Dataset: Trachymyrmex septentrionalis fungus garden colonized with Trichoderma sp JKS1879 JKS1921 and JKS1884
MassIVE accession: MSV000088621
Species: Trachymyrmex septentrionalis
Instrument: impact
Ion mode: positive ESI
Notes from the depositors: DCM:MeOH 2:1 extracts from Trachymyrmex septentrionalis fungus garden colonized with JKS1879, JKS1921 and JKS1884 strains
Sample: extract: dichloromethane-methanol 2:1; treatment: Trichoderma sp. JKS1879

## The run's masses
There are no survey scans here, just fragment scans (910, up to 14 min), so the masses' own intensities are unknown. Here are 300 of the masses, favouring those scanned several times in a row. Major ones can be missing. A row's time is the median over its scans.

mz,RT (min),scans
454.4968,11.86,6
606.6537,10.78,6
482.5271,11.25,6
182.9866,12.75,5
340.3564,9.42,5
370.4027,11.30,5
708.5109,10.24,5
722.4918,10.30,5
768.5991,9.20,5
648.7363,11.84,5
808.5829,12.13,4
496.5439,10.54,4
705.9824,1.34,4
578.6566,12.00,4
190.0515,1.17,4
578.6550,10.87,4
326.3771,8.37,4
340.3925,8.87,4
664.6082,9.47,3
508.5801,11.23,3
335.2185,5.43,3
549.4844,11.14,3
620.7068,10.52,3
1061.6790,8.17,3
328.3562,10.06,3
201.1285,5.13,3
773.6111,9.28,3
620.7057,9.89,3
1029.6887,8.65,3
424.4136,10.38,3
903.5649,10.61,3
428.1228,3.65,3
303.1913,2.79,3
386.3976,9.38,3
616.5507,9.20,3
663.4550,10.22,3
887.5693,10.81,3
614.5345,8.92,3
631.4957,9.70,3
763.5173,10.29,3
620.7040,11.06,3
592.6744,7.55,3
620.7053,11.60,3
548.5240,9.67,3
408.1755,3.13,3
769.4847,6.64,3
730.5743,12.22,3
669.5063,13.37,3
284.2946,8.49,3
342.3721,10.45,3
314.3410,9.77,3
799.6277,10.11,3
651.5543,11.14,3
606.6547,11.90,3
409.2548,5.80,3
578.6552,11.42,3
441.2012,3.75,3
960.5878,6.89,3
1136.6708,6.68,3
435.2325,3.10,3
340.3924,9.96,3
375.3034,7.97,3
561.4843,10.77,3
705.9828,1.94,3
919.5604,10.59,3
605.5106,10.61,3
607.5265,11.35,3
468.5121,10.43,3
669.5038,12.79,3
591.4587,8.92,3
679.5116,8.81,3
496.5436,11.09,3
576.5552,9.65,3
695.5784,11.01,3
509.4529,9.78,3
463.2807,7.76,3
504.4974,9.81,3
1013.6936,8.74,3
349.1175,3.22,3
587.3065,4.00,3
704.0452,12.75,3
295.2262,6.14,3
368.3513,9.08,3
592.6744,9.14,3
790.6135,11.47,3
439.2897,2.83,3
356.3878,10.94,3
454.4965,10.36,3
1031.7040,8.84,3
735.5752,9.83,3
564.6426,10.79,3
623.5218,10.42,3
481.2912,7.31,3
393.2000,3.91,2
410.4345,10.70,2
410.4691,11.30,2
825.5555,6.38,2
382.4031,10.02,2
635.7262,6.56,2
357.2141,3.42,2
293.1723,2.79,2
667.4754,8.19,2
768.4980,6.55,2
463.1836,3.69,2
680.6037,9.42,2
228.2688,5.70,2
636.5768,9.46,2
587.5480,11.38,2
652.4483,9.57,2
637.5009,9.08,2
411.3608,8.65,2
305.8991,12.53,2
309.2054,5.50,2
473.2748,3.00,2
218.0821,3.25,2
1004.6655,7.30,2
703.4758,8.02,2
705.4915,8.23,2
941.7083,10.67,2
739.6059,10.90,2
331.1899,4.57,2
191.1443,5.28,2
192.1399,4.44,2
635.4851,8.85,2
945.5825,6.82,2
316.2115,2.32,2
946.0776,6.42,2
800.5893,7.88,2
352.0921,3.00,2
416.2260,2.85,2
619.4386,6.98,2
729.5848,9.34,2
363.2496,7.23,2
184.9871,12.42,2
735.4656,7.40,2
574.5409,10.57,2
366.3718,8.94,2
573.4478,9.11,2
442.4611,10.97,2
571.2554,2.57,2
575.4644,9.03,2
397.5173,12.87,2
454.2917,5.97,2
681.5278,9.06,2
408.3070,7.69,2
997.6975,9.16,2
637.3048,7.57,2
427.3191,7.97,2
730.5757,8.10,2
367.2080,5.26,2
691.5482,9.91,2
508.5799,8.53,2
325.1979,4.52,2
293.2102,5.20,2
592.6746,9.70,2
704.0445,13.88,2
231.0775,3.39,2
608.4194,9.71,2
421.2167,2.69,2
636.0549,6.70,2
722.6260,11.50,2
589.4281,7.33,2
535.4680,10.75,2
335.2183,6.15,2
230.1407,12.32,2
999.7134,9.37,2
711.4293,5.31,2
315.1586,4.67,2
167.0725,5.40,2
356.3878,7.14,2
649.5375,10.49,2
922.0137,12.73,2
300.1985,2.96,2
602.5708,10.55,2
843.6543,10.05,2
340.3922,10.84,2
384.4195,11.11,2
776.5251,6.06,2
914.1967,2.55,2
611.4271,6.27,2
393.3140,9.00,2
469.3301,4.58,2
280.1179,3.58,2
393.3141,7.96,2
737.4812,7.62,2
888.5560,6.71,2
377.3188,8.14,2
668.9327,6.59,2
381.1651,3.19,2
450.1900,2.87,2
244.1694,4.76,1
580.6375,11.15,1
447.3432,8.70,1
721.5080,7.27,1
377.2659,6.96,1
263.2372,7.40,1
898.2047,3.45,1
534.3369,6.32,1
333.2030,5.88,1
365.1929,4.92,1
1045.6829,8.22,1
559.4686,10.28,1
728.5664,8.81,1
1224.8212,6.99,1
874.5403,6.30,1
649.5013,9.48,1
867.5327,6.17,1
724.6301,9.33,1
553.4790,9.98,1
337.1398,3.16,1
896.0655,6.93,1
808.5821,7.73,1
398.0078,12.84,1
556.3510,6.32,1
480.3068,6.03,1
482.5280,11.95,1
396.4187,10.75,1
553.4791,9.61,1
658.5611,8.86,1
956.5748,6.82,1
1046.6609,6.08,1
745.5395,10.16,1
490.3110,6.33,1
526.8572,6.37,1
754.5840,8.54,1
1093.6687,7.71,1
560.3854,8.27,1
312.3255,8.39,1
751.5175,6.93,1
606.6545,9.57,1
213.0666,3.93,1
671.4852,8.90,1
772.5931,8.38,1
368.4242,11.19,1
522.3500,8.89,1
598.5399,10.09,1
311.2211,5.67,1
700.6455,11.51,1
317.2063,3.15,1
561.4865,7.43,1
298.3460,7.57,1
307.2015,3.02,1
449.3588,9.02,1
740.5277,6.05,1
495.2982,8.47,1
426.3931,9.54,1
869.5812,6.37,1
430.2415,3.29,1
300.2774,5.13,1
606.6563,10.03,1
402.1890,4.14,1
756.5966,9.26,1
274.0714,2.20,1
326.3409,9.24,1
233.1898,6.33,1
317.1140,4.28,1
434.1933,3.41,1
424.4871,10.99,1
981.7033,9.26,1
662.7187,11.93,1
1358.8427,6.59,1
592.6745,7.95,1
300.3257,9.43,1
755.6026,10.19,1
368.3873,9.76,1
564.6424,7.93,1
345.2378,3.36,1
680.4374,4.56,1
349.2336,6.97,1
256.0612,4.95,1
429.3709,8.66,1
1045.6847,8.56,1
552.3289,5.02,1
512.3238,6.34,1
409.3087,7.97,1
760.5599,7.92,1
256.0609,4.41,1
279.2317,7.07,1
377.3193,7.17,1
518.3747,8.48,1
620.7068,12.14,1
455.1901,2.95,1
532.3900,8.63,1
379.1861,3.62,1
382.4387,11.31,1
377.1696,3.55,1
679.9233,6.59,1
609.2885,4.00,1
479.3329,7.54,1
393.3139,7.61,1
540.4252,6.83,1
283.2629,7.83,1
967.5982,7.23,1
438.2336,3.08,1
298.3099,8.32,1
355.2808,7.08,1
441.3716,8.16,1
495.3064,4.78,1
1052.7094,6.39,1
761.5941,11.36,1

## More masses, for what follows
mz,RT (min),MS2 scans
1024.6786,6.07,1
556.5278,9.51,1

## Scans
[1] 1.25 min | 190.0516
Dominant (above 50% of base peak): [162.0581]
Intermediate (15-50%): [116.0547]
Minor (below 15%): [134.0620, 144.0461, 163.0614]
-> Likely formula C7H11NO3S ([M+H]+, ion C7H12NO3S+). Confidence 0.96.
Chance of each structure for C7H11NO3S [M+H]+:
- CC(NC1CCSC1=O)C(=O)O (11%)
- CC1(C)SCC(C(=O)O)N1C=O (10%)
- 3-[formyl(methyl)amino]thiolane-3-carboxylic acid, CN(C=O)C1(C(=O)O)CCSC1 (5%)
- 3-formyl-5,5-dimethyl-1,3-thiazolidine-4-carboxylic acid, CC1(C)SCN(C=O)C1C(=O)O (4%)
- 6,6-dimethyl-5-oxothiomorpholine-3-carboxylic acid, CC1(C)SCC(C(=O)O)NC1=O (4%)
- other (66%)
Assigned peaks:
- 116.0547 C5H10NS+ (C2H2O3 lost)
- 162.0581 C6H12NO2S+ (CO lost)

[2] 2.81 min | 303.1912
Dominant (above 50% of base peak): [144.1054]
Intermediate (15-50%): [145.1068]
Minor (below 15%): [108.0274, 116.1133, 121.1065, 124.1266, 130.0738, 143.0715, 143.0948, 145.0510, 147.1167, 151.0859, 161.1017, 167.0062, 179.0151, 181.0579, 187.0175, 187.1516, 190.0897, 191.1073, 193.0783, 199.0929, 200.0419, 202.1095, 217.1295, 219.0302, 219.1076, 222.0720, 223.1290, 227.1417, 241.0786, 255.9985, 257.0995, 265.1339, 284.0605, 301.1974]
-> Likely formula C14H26N2O5 ([M+H]+, ion C14H27N2O5+). Some main peaks are unassigned, so the spectrum may be mixed.

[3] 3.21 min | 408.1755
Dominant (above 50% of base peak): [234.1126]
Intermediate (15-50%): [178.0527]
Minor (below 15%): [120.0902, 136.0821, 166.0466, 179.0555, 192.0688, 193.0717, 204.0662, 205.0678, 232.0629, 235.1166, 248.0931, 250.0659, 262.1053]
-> Likely formula C19H25N3O7 ([M+H]+, ion C19H26N3O7+). Confidence 0.83. Likely class: Carboxylic acids and derivatives.
Chance of each structure for C19H25N3O7 [M+H]+:
- CC(C)CC(C(=O)NC(CCC(N)=O)C(=O)O)N1Cc2c(O)cc(O)cc2C1=O (in silico) (12%)
- CCC(C)C(C(=O)NC(CCC(N)=O)C(=O)O)N1Cc2c(O)cc(O)cc2C1=O (in silico) (3%)
- other (85%)
Assigned peaks:
- 192.0688 C13H8N2+•
- 204.0662 C11H10NO3+
- 234.1126 C13H16NO3+

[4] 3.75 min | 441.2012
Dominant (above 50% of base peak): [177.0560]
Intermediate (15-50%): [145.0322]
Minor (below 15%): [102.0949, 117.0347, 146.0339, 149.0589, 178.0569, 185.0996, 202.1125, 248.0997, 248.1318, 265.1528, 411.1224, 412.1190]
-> [M+H]+ of C24H28N2O6, probably Diferuloyl putrescine, COc1cc(C=CC(=O)NCCCCNC(=O)C=Cc2ccc(O)c(OC)c2)ccc1O. Confidence 0.90. Likely class: Cinnamic acids and derivatives.
Chance of each structure for C24H28N2O6 [M+H]+:
- Diferuloyl putrescine, COc1cc(C=CC(=O)NCCCCNC(=O)C=Cc2ccc(O)c(OC)c2)ccc1O (90%)
- other (10%)
Assigned peaks:
- 177.0560 C10H9O3+ feruloyl acylium

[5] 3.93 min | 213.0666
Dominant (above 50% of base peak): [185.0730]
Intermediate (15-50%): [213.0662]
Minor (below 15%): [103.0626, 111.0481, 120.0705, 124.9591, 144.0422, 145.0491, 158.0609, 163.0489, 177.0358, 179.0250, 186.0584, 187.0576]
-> Putatively 2-Amino-3H-phenoxazin-3-one (C12H8N2O2, [M+H]+): Nc1cc2nc3ccccc3oc-2cc1=O.
Assigned peaks:
- 158.0609 C10H8NO+ (C2HNO lost)
- 185.0730 C11H9N2O+ (CO lost)
- 213.0662 C12H9N2O2+ (precursor)

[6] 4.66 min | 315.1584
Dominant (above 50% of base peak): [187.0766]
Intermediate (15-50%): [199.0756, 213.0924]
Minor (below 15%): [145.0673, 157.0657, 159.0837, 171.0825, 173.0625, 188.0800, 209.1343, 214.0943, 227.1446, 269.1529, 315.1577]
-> [M+H]+ of C19H22O4; best candidate, uncertain: CC(=O)c1ccc2c(c1)C(=O)CC1C(C)(C(=O)O)CCCC21C. Confidence 0.60. Likely class: Prenol lipids.
Chance of each structure for C19H22O4 [M+H]+:
- CC(=O)c1ccc2c(c1)C(=O)CC1C(C)(C(=O)O)CCCC21C (60%)
- other (40%)
Assigned peaks:
- 157.0657 C11H9O+
- 171.0825 C12H11O+
- 187.0766 C12H11O2+
- 199.0756 C13H11O2+
- 213.0924 C14H13O2+
- 227.1446 C16H19O+ (C3H4O3 lost)
- 315.1577 C19H23O4+ (precursor)

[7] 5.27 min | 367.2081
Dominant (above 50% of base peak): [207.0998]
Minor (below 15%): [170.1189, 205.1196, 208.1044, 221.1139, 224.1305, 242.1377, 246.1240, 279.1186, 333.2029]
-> A weak lead: FA 18:2;O4, C18H32O6, [M+Na]+. Confidence 0.54.
Assigned peaks:
- 205.1196 C11H18NaO2+
- 207.0998 C10H16NaO3+

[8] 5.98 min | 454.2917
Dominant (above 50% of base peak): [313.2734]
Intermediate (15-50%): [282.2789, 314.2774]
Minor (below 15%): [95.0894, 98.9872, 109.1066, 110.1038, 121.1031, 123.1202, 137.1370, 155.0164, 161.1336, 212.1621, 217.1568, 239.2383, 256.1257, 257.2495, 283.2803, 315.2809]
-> lysophosphatidylethanolamine; LPE 16:0; C21H44NO7P; [M+H]+. Branching and the place of the chain on the backbone are not determined.
Assigned peaks:
- 282.2789 C18H36NO+
- 313.2734 C19H37O3+

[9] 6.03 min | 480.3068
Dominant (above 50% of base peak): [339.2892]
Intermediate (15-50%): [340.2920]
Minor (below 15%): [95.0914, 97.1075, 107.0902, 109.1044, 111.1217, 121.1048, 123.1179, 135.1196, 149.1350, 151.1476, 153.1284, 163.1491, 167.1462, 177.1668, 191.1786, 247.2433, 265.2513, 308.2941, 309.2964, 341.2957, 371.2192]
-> Fragments are those of a lysophosphatidylethanolamine. Mass fits LPE 18:1, C23H46NO7P, as [M+H]+. Double-bond position and branching are not determined.
Assigned peaks:
- 247.2433 C18H31+
- 308.2941 C20H38NO+
- 339.2892 C21H39O3+

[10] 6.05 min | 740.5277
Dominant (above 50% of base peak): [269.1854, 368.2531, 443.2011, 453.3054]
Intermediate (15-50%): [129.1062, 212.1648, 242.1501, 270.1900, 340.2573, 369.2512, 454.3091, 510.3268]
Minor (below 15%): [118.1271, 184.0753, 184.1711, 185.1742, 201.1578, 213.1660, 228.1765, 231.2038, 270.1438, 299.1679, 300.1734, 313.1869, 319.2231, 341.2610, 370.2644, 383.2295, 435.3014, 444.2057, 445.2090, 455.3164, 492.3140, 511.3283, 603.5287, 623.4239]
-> [M+H]+ of C37H69N7O8; a weak lead is Hypocrin NPDG A, CCCCCCCC(=O)NC(C)(C)C(=O)NCC(=O)NC(C(=O)NC(C)(C)C(=O)NCC(=O)NC(C(=O)NC(CO)CC(C)C)C(C)CC)C(C)C or something close to it. Confidence 0.52.
Chance of each structure for C37H69N7O8 [M+H]+:
- Hypocrin NPDG A, CCCCCCCC(=O)NC(C)(C)C(=O)NCC(=O)NC(C(=O)NC(C)(C)C(=O)NCC(=O)NC(C(=O)NC(CO)CC(C)C)C(C)CC)C(C)C (33%)
- other (67%)
Assigned peaks:
- 184.1711 C11H22NO+
- 212.1648 C12H22NO2+
- 340.2573 C13H34N5O5+
- 368.2531 C14H34N5O6+
- 370.2644 C21H32N5O+
- 443.2011 C18H29N5O8+•
- 453.3054 C18H41N6O7+
- 510.3268 C20H44N7O8+
- 603.5287 C36H67N4O3+

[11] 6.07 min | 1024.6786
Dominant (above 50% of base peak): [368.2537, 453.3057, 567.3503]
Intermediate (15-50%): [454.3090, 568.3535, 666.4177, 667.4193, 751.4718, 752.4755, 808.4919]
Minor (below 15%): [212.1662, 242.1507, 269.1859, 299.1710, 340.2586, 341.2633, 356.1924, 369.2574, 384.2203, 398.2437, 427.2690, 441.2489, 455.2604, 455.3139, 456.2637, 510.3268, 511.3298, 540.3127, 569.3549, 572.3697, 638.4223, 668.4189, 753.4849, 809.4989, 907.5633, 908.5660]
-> [M+H]+ of C49H89N11O12; probably Hypocrin NPDG D, CCCCCCCC(=O)NC(C)(C)C(=O)NCC(=O)NC(C(=O)NC(C)(C)C(=O)NCC(=O)NCC(=O)NC(C(=O)NC(C)(C)C(=O)NCC(=O)NC(C(=O)NC(CO)CC(C)C)C(C)C)C(C)C)C(C)C or a near isomer. Confidence 0.75.
Assigned peaks:
- 212.1662 C12H22NO2+
- 242.1507 C11H20N3O3+
- 907.5633 C43H75N10O11+
- 908.5660 C42H74N11O11+

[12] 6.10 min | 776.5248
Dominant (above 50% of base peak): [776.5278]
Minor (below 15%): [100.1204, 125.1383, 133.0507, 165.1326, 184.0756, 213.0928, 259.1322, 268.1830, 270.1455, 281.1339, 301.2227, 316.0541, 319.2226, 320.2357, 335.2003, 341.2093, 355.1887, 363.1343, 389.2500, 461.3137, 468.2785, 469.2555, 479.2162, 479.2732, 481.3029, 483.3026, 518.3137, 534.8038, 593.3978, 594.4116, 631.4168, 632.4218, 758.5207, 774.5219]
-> PC 36:7, C44H74NO8P, [M+H]+; phosphatidylcholine by its class-specific fragments. Sum composition; the individual chains are not resolved.
Assigned peaks:
- 133.0507 C5H9O4+
- 213.0928 C14H13O2+
- 270.1455 C14H22O5+•
- 320.2357 C16H35NO3P+
- 341.2093 C15H34O6P+
- 355.1887 C15H32O7P+
- 468.2785 C28H38NO5+
- 483.3026 C30H44O3P+
- 593.3978 C34H58O6P+
- 631.4168 C37H60O6P+
- 758.5207 C44H73NO7P+ (H2O lost)

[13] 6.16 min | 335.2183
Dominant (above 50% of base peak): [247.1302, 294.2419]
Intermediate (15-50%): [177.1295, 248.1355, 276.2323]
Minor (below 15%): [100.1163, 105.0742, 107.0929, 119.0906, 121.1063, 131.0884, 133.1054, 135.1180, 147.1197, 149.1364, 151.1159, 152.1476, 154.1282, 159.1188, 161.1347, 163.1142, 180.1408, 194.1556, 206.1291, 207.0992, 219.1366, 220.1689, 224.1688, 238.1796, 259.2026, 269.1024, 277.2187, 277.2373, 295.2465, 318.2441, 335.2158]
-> A weak lead: FA 18:2;O2, C18H32O4, [M+Na]+. Some main peaks are unassigned, so the spectrum may be mixed.

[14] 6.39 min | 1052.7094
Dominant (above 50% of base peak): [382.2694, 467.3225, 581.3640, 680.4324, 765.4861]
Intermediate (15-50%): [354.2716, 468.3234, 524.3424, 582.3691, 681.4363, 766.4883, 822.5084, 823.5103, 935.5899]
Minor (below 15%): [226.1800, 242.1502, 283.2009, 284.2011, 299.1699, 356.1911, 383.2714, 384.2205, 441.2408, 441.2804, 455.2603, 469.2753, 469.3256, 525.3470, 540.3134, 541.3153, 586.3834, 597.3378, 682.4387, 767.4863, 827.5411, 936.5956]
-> [M+H]+ of C51H93N11O12; a weak lead is CCCCCCCC(=O)NC(C)(CC)C(=O)NCC(=O)NC(C(=O)NC(C)(C)C(=O)NCC(=O)NCC(=O)NC(C(=O)NC(C)(C)C(=O)NCC(=O)NC(C(=O)NC(CO)CC(C)C)C(C)CC)C(C)C)C(C)C or something close to it. Confidence 0.52.
Chance of each structure for C51H93N11O12 [M+H]+:
- CCCCCCCC(=O)NC(C)(CC)C(=O)NCC(=O)NC(C(=O)NC(C)(C)C(=O)NCC(=O)NCC(=O)NC(C(=O)NC(C)(C)C(=O)NCC(=O)NC(C(=O)NC(CO)CC(C)C)C(C)CC)C(C)C)C(C)C (31%)
- Hypocrin NPDG G, CCCCCCCC(=O)NC(C)(C)C(=O)NCC(=O)NC(CC(C)C)C(=O)NC(C)(C)C(=O)NCC(=O)NCC(=O)NC(C(=O)NC(C)(C)C(=O)NCC(=O)NC(C(=O)NC(CO)CC(C)C)C(C)CC)C(C)C (4%)
- other (65%)
Assigned peaks:
- 935.5899 C46H79N8O12+
- 936.5956 C44H78N11O11+

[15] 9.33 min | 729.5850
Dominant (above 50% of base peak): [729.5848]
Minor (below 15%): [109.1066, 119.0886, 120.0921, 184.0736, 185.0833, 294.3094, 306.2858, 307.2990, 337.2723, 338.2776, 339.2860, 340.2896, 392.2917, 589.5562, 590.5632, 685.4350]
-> sphingomyelin; SM 36:2;O2; C41H81N2O6P; [M+H]+. Only the total of carbons and double bonds is known.
Assigned peaks:
- 184.0736 C5H15NO4P+
- 307.2990 C21H39O+
- 392.2917 C20H43NO4P+
- 590.5632 C35H77NO3P+

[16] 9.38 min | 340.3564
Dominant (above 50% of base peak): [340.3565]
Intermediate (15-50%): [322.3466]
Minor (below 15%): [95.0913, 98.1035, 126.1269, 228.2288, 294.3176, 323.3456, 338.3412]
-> Likely formula C22H45NO ([M+H]+, ion C22H46NO+). Confidence 0.91.
Chance of each structure for C22H45NO [M+H]+:
- 2-[[(Z)-icos-11-enyl]amino]ethanol, CCCCCCCCC=CCCCCCCCCCCNCCO (28%)
- 3-(nonadec-1-enylamino)propan-1-ol, CCCCCCCCCCCCCCCCCC=CNCCCO (6%)
- CCCCCCCCCCCCCCCCC1CCC(O)C(C)N1 (in silico) (3%)
- other (63%)
Assigned peaks:
- 322.3466 C22H44N+ (H2O lost)
- 340.3565 C22H46NO+ (precursor)

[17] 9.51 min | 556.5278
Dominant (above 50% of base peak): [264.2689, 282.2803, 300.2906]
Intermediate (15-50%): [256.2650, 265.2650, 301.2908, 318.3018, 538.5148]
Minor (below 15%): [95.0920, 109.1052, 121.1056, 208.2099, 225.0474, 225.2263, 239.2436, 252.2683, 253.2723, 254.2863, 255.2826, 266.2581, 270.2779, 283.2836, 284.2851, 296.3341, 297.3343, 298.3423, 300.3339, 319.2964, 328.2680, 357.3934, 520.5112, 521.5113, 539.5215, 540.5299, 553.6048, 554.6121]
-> Likely the lipid Cer 34:0;O3 (C34H69NO4, [M+H]+). Confidence 0.77.
Assigned peaks:
- 252.2683 C17H34N+
- 256.2650 C16H34NO+
- 264.2689 C18H34N+
- 282.2803 C18H36NO+
- 296.3341 C20H42N+
- 300.2906 C18H38NO2+
- 301.2908 C22H37+
- 318.3018 C18H40NO3+
- 520.5112 C34H66NO2+ (2 H2O lost)

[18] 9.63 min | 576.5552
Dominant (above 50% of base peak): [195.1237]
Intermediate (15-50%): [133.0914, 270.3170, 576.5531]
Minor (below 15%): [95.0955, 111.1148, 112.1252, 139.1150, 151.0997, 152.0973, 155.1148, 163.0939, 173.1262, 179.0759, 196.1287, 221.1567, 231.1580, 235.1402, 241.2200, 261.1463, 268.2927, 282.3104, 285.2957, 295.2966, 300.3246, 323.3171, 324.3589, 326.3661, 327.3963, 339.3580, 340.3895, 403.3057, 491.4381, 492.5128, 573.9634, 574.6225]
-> Likely formula C34H70O5 ([M+NH4]+, ion C34H74NO5+). This scan alone may not settle the call. Confidence 0.70.
Chance of each structure for C34H70O5 [M+NH4]+:
- CCCCCCCCCCCCCOCCOCCOCCOCCOCCCCCCCCCCCCC (24%)
- other (76%)
Assigned peaks:
- 195.1237 C8H19O5+
- 270.3170 C18H40N+
- 492.5128 C33H66NO+
- 576.5531 C34H74NO5+ (precursor)

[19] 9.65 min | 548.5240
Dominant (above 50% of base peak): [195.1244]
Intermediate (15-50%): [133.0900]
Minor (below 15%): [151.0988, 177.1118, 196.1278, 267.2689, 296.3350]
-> Likely formula C32H66O5 ([M+NH4]+, ion C32H70NO5+). Confidence 0.76.
Chance of each structure for C32H66O5 [M+NH4]+:
- CCCCCCCCCCCCCCCCCCCCCCCCOCCOCCOCCOCCO (in silico) (20%)
- other (80%)
Assigned peaks:
- 195.1244 C8H19O5+
- 267.2689 C18H35O+

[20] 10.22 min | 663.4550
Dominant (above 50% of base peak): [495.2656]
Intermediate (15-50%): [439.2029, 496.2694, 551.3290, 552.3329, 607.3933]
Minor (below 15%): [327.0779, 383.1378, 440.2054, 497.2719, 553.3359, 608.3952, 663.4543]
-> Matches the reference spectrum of Tris(2,4-di-tert-butylphenyl)phosphate. Formula C42H63O4P, ion [M+H]+, structure CC(C)(C)c1ccc(OP(=O)(Oc2ccc(C(C)(C)C)cc2C(C)(C)C)Oc2ccc(C(C)(C)C)cc2C(C)(C)C)c(C(C)(C)C)c1.
Assigned peaks:
- 327.0779 C18H16O4P+
- 439.2029 C26H32O4P+
- 495.2656 C30H40O4P+
- 551.3290 C34H48O4P+
- 607.3933 C38H56O4P+ (C4H8 lost)
- 663.4543 C42H64O4P+ (precursor)

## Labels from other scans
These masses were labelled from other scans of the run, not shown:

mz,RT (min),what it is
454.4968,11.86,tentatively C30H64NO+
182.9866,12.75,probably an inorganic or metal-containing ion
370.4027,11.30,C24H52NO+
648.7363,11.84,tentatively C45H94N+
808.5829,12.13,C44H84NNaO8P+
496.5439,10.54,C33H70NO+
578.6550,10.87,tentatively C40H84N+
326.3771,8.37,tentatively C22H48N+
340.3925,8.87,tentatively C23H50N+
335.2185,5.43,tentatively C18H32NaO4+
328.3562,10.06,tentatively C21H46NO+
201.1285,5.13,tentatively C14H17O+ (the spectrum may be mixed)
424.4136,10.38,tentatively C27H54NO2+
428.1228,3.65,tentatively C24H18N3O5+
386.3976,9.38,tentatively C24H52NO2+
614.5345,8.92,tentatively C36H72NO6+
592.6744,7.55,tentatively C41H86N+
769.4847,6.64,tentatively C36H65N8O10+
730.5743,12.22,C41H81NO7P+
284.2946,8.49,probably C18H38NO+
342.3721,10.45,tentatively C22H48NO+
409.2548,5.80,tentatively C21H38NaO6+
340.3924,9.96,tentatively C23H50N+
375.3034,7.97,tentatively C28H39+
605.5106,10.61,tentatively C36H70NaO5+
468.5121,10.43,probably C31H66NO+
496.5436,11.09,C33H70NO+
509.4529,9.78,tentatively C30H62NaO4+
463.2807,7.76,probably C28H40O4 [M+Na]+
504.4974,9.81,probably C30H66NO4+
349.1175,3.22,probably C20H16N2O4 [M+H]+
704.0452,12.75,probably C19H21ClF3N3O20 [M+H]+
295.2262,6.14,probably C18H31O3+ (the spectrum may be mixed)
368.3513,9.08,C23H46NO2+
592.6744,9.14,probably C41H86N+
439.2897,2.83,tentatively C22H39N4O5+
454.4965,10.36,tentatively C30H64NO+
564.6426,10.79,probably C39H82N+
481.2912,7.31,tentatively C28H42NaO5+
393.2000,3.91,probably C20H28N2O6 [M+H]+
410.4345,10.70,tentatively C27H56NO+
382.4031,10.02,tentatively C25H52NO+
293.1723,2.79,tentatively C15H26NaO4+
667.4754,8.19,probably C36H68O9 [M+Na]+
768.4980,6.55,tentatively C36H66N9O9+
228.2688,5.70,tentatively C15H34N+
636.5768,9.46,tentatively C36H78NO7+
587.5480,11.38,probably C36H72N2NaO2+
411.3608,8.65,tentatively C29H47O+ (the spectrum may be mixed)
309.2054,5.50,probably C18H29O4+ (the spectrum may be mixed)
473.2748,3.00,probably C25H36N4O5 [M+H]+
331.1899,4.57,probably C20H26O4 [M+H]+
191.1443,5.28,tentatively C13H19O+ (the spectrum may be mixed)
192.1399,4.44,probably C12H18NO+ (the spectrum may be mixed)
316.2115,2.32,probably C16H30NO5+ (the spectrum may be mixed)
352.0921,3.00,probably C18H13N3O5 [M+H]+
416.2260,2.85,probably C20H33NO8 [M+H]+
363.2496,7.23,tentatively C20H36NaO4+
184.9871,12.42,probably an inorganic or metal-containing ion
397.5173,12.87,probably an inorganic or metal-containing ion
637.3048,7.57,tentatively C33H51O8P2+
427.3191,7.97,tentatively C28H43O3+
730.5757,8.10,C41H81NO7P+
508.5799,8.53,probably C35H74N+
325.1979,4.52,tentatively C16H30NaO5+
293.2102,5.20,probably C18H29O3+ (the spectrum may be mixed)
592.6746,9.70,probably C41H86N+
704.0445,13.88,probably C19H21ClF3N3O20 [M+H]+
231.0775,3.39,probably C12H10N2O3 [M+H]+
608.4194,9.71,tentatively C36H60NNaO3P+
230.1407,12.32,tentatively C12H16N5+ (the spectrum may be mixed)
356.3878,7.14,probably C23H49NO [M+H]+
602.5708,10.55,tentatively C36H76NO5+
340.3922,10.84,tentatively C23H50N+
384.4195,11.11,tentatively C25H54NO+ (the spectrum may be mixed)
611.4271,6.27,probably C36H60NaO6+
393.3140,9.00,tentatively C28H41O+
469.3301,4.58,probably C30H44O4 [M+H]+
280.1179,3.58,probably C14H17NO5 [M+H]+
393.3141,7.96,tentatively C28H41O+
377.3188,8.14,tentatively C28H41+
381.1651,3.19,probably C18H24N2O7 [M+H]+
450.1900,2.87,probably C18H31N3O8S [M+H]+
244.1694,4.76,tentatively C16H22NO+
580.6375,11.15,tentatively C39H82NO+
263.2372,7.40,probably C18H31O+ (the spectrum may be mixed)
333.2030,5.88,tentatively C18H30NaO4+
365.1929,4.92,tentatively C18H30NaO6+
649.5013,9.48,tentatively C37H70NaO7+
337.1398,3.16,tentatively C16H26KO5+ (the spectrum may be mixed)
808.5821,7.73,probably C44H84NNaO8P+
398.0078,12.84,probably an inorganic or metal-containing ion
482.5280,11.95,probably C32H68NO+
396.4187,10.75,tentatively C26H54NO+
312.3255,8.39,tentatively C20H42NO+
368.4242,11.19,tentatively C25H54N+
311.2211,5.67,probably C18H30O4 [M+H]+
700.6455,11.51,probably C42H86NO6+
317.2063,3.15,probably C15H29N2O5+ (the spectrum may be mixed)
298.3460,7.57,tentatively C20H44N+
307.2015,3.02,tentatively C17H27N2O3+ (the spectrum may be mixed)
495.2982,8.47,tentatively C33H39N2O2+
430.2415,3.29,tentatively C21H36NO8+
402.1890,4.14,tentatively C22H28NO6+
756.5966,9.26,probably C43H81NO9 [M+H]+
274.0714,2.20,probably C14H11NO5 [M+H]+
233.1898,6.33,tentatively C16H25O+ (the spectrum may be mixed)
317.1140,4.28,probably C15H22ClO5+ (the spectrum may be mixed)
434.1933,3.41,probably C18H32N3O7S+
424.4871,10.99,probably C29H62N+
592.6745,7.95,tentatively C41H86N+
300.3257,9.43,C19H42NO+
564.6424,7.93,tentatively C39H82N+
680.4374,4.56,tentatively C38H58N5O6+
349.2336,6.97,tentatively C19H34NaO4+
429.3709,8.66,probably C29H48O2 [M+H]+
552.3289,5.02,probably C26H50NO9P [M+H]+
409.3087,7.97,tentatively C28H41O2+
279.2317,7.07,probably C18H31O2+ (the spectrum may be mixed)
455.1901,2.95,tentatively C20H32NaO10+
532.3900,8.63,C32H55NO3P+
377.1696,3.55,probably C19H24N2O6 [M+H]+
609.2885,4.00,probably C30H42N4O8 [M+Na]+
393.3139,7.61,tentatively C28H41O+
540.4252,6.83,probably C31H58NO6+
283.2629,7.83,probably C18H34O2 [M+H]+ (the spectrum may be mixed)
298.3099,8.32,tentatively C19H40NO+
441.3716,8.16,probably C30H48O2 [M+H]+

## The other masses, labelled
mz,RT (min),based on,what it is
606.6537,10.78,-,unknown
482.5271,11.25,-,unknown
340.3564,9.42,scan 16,probably C22H45NO [M+H]+
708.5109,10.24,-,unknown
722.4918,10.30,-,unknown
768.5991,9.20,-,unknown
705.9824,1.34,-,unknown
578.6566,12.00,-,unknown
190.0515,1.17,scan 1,probably C7H11NO3S [M+H]+
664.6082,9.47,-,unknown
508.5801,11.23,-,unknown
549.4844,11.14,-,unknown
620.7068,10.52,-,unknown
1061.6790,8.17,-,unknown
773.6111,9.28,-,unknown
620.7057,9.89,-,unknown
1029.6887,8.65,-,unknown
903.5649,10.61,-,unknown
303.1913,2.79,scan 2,probably C14H26N2O5 [M+H]+ (the spectrum may be mixed)
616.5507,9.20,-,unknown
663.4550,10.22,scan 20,"putatively Tris(2,4-di-tert-butylphenyl)phosphate, C42H63O4P [M+H]+, usually a lab contaminant"
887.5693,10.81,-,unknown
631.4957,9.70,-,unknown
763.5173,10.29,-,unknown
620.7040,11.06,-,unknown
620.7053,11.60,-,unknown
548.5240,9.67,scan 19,probably C32H66O5 [M+NH4]+
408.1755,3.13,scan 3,probably C19H25N3O7 [M+H]+
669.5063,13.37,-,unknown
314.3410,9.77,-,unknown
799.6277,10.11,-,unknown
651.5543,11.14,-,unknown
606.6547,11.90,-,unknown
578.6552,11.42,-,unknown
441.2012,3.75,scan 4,"likely Diferuloyl putrescine, C24H28N2O6 [M+H]+"
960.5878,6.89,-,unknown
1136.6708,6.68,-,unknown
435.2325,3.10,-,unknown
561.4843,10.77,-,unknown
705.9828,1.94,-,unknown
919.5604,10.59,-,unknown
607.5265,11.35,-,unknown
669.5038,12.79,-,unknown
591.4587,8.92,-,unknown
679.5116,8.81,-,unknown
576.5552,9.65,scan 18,probably C34H70O5 [M+NH4]+
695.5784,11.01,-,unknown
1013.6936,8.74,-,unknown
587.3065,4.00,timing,probably [M+H]+ of the molecule that gives 609.2885 (C30H42N4O8)
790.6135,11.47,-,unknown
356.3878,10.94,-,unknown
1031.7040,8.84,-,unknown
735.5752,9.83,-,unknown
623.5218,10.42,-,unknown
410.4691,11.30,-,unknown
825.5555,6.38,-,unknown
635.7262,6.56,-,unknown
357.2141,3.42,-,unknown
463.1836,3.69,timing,probably [M+Na]+ of the molecule that gives 441.2012 (likely Diferuloyl putrescine)
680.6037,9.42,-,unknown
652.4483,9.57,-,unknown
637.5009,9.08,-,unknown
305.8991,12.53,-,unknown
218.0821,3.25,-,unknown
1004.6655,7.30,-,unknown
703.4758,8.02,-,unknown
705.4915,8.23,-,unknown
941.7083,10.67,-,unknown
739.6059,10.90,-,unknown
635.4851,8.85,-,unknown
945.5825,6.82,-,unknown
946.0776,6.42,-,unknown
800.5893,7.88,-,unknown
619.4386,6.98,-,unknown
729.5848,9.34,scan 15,"SM 36:2;O2, C41H81N2O6P [M+H]+"
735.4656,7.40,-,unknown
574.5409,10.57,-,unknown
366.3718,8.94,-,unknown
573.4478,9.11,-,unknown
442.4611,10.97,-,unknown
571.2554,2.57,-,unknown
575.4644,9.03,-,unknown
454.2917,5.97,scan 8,"LPE 16:0, C21H44NO7P [M+H]+"
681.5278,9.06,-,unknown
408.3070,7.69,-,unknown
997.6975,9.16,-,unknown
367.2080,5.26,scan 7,"tentatively FA 18:2;O4, C18H32O6 [M+Na]+"
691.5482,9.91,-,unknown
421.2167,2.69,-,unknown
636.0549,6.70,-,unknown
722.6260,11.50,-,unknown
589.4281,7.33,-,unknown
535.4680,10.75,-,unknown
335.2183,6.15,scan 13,"tentatively FA 18:2;O2, C18H32O4 [M+Na]+ (the spectrum may be mixed)"
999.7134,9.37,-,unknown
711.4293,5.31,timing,probably [2M+Na]+ of the molecule that gives 367.2080 (tentatively FA 18:2;O4)
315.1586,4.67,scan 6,"tentatively CC(=O)c1ccc2c(c1)C(=O)CC1C(C)(C(=O)O)CCCC21C, C19H22O4 [M+H]+"
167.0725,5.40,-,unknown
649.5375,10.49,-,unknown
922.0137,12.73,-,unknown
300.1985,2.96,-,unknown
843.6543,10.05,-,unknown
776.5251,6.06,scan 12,"PC 36:7, C44H74NO8P [M+H]+"
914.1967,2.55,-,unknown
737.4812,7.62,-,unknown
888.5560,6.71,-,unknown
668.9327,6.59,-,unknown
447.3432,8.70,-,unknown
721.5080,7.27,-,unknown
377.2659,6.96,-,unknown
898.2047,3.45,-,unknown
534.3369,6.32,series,"probably a PEG-type polymer or detergent, in a series 44.026 Da apart in neutral mass"
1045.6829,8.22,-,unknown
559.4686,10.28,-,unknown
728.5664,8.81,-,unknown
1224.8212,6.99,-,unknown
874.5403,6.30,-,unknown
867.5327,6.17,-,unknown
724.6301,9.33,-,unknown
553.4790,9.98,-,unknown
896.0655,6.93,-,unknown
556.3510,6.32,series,"probably a PEG-type polymer or detergent, in a series 44.026 Da apart in neutral mass"
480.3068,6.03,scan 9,"LPE 18:1, C23H46NO7P [M+H]+"
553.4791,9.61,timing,probably [M+Na]+ of the molecule that gives 548.5240 (C32H66O5)
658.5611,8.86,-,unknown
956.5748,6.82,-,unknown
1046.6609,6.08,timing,probably [M+Na]+ of the molecule that gives 1024.6786 (likely Hypocrin NPDG D or an isomer)
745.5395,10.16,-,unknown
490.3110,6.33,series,"probably a PEG-type polymer or detergent, in a series 44.026 Da apart in neutral mass"
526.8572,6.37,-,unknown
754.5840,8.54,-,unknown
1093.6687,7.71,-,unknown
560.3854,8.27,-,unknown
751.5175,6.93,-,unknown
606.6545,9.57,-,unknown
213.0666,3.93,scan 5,"putatively 2-Amino-3H-phenoxazin-3-one, C12H8N2O2 [M+H]+"
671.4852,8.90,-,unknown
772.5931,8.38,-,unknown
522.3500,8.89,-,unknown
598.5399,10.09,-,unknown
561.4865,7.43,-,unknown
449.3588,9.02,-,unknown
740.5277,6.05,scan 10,"tentatively Hypocrin NPDG A or an isomer, C37H69N7O8 [M+H]+"
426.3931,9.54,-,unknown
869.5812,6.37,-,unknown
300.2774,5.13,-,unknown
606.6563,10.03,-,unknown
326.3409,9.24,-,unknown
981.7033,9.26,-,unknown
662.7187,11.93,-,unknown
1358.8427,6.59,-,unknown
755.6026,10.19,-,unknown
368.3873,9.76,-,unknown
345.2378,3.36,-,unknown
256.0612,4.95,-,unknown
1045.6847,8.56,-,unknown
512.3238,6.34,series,"probably a PEG-type polymer or detergent, in a series 44.026 Da apart in neutral mass"
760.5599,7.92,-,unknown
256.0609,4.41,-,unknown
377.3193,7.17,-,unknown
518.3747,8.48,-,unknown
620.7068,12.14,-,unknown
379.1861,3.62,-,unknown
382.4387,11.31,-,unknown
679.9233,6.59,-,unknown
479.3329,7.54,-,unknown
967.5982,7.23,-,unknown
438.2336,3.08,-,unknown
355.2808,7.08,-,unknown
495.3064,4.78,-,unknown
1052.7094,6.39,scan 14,"tentatively CCCCCCCC(=O)NC(C)(CC)C(=O)NCC(=O)NC(C(=O)NC(C)(C)C(=O)NCC(=O)NCC(=O)NC(C(=O)NC(C)(C)C(=O)NCC(=O)NC(C(=O)NC(CO)CC(C)C)C(C)CC)C(C)C)C(C)C or an isomer, C51H93N11O12 [M+H]+"
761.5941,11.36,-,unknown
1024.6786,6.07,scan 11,"likely Hypocrin NPDG D or an isomer, C49H89N11O12 [M+H]+"
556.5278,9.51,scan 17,"likely Cer 34:0;O3, C34H69NO4 [M+H]+"

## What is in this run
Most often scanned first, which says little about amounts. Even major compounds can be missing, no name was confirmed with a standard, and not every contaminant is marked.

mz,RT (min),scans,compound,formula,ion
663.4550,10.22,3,"putatively Tris(2,4-di-tert-butylphenyl)phosphate, usually a lab contaminant",C42H63O4P,[M+H]+
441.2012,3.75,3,likely Diferuloyl putrescine,C24H28N2O6,[M+H]+
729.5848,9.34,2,SM 36:2;O2,C41H81N2O6P,[M+H]+
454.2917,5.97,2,LPE 16:0,C21H44NO7P,[M+H]+
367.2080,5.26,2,tentatively FA 18:2;O4,C18H32O6,[M+Na]+
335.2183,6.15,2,tentatively FA 18:2;O2 (the spectrum may be mixed),C18H32O4,[M+Na]+
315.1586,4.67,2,tentatively CC(=O)c1ccc2c(c1)C(=O)CC1C(C)(C(=O)O)CCCC21C,C19H22O4,[M+H]+
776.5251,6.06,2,PC 36:7,C44H74NO8P,[M+H]+
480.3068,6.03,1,LPE 18:1,C23H46NO7P,[M+H]+
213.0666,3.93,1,putatively 2-Amino-3H-phenoxazin-3-one,C12H8N2O2,[M+H]+
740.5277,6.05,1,tentatively Hypocrin NPDG A or an isomer,C37H69N7O8,[M+H]+
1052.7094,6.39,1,tentatively CCCCCCCC(=O)NC(C)(CC)C(=O)NCC(=O)NC(C(=O)NC(C)(C)C(=O)NCC(=O)NCC(=O)NC(C(=O)NC(C)(C)C(=O)NCC(=O)NC(C(=O)NC(CO)CC(C)C)C(C)CC)C(C)C)C(C)C or an isomer,C51H93N11O12,[M+H]+
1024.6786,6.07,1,likely Hypocrin NPDG D or an isomer,C49H89N11O12,[M+H]+
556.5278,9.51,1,likely Cer 34:0;O3,C34H69NO4,[M+H]+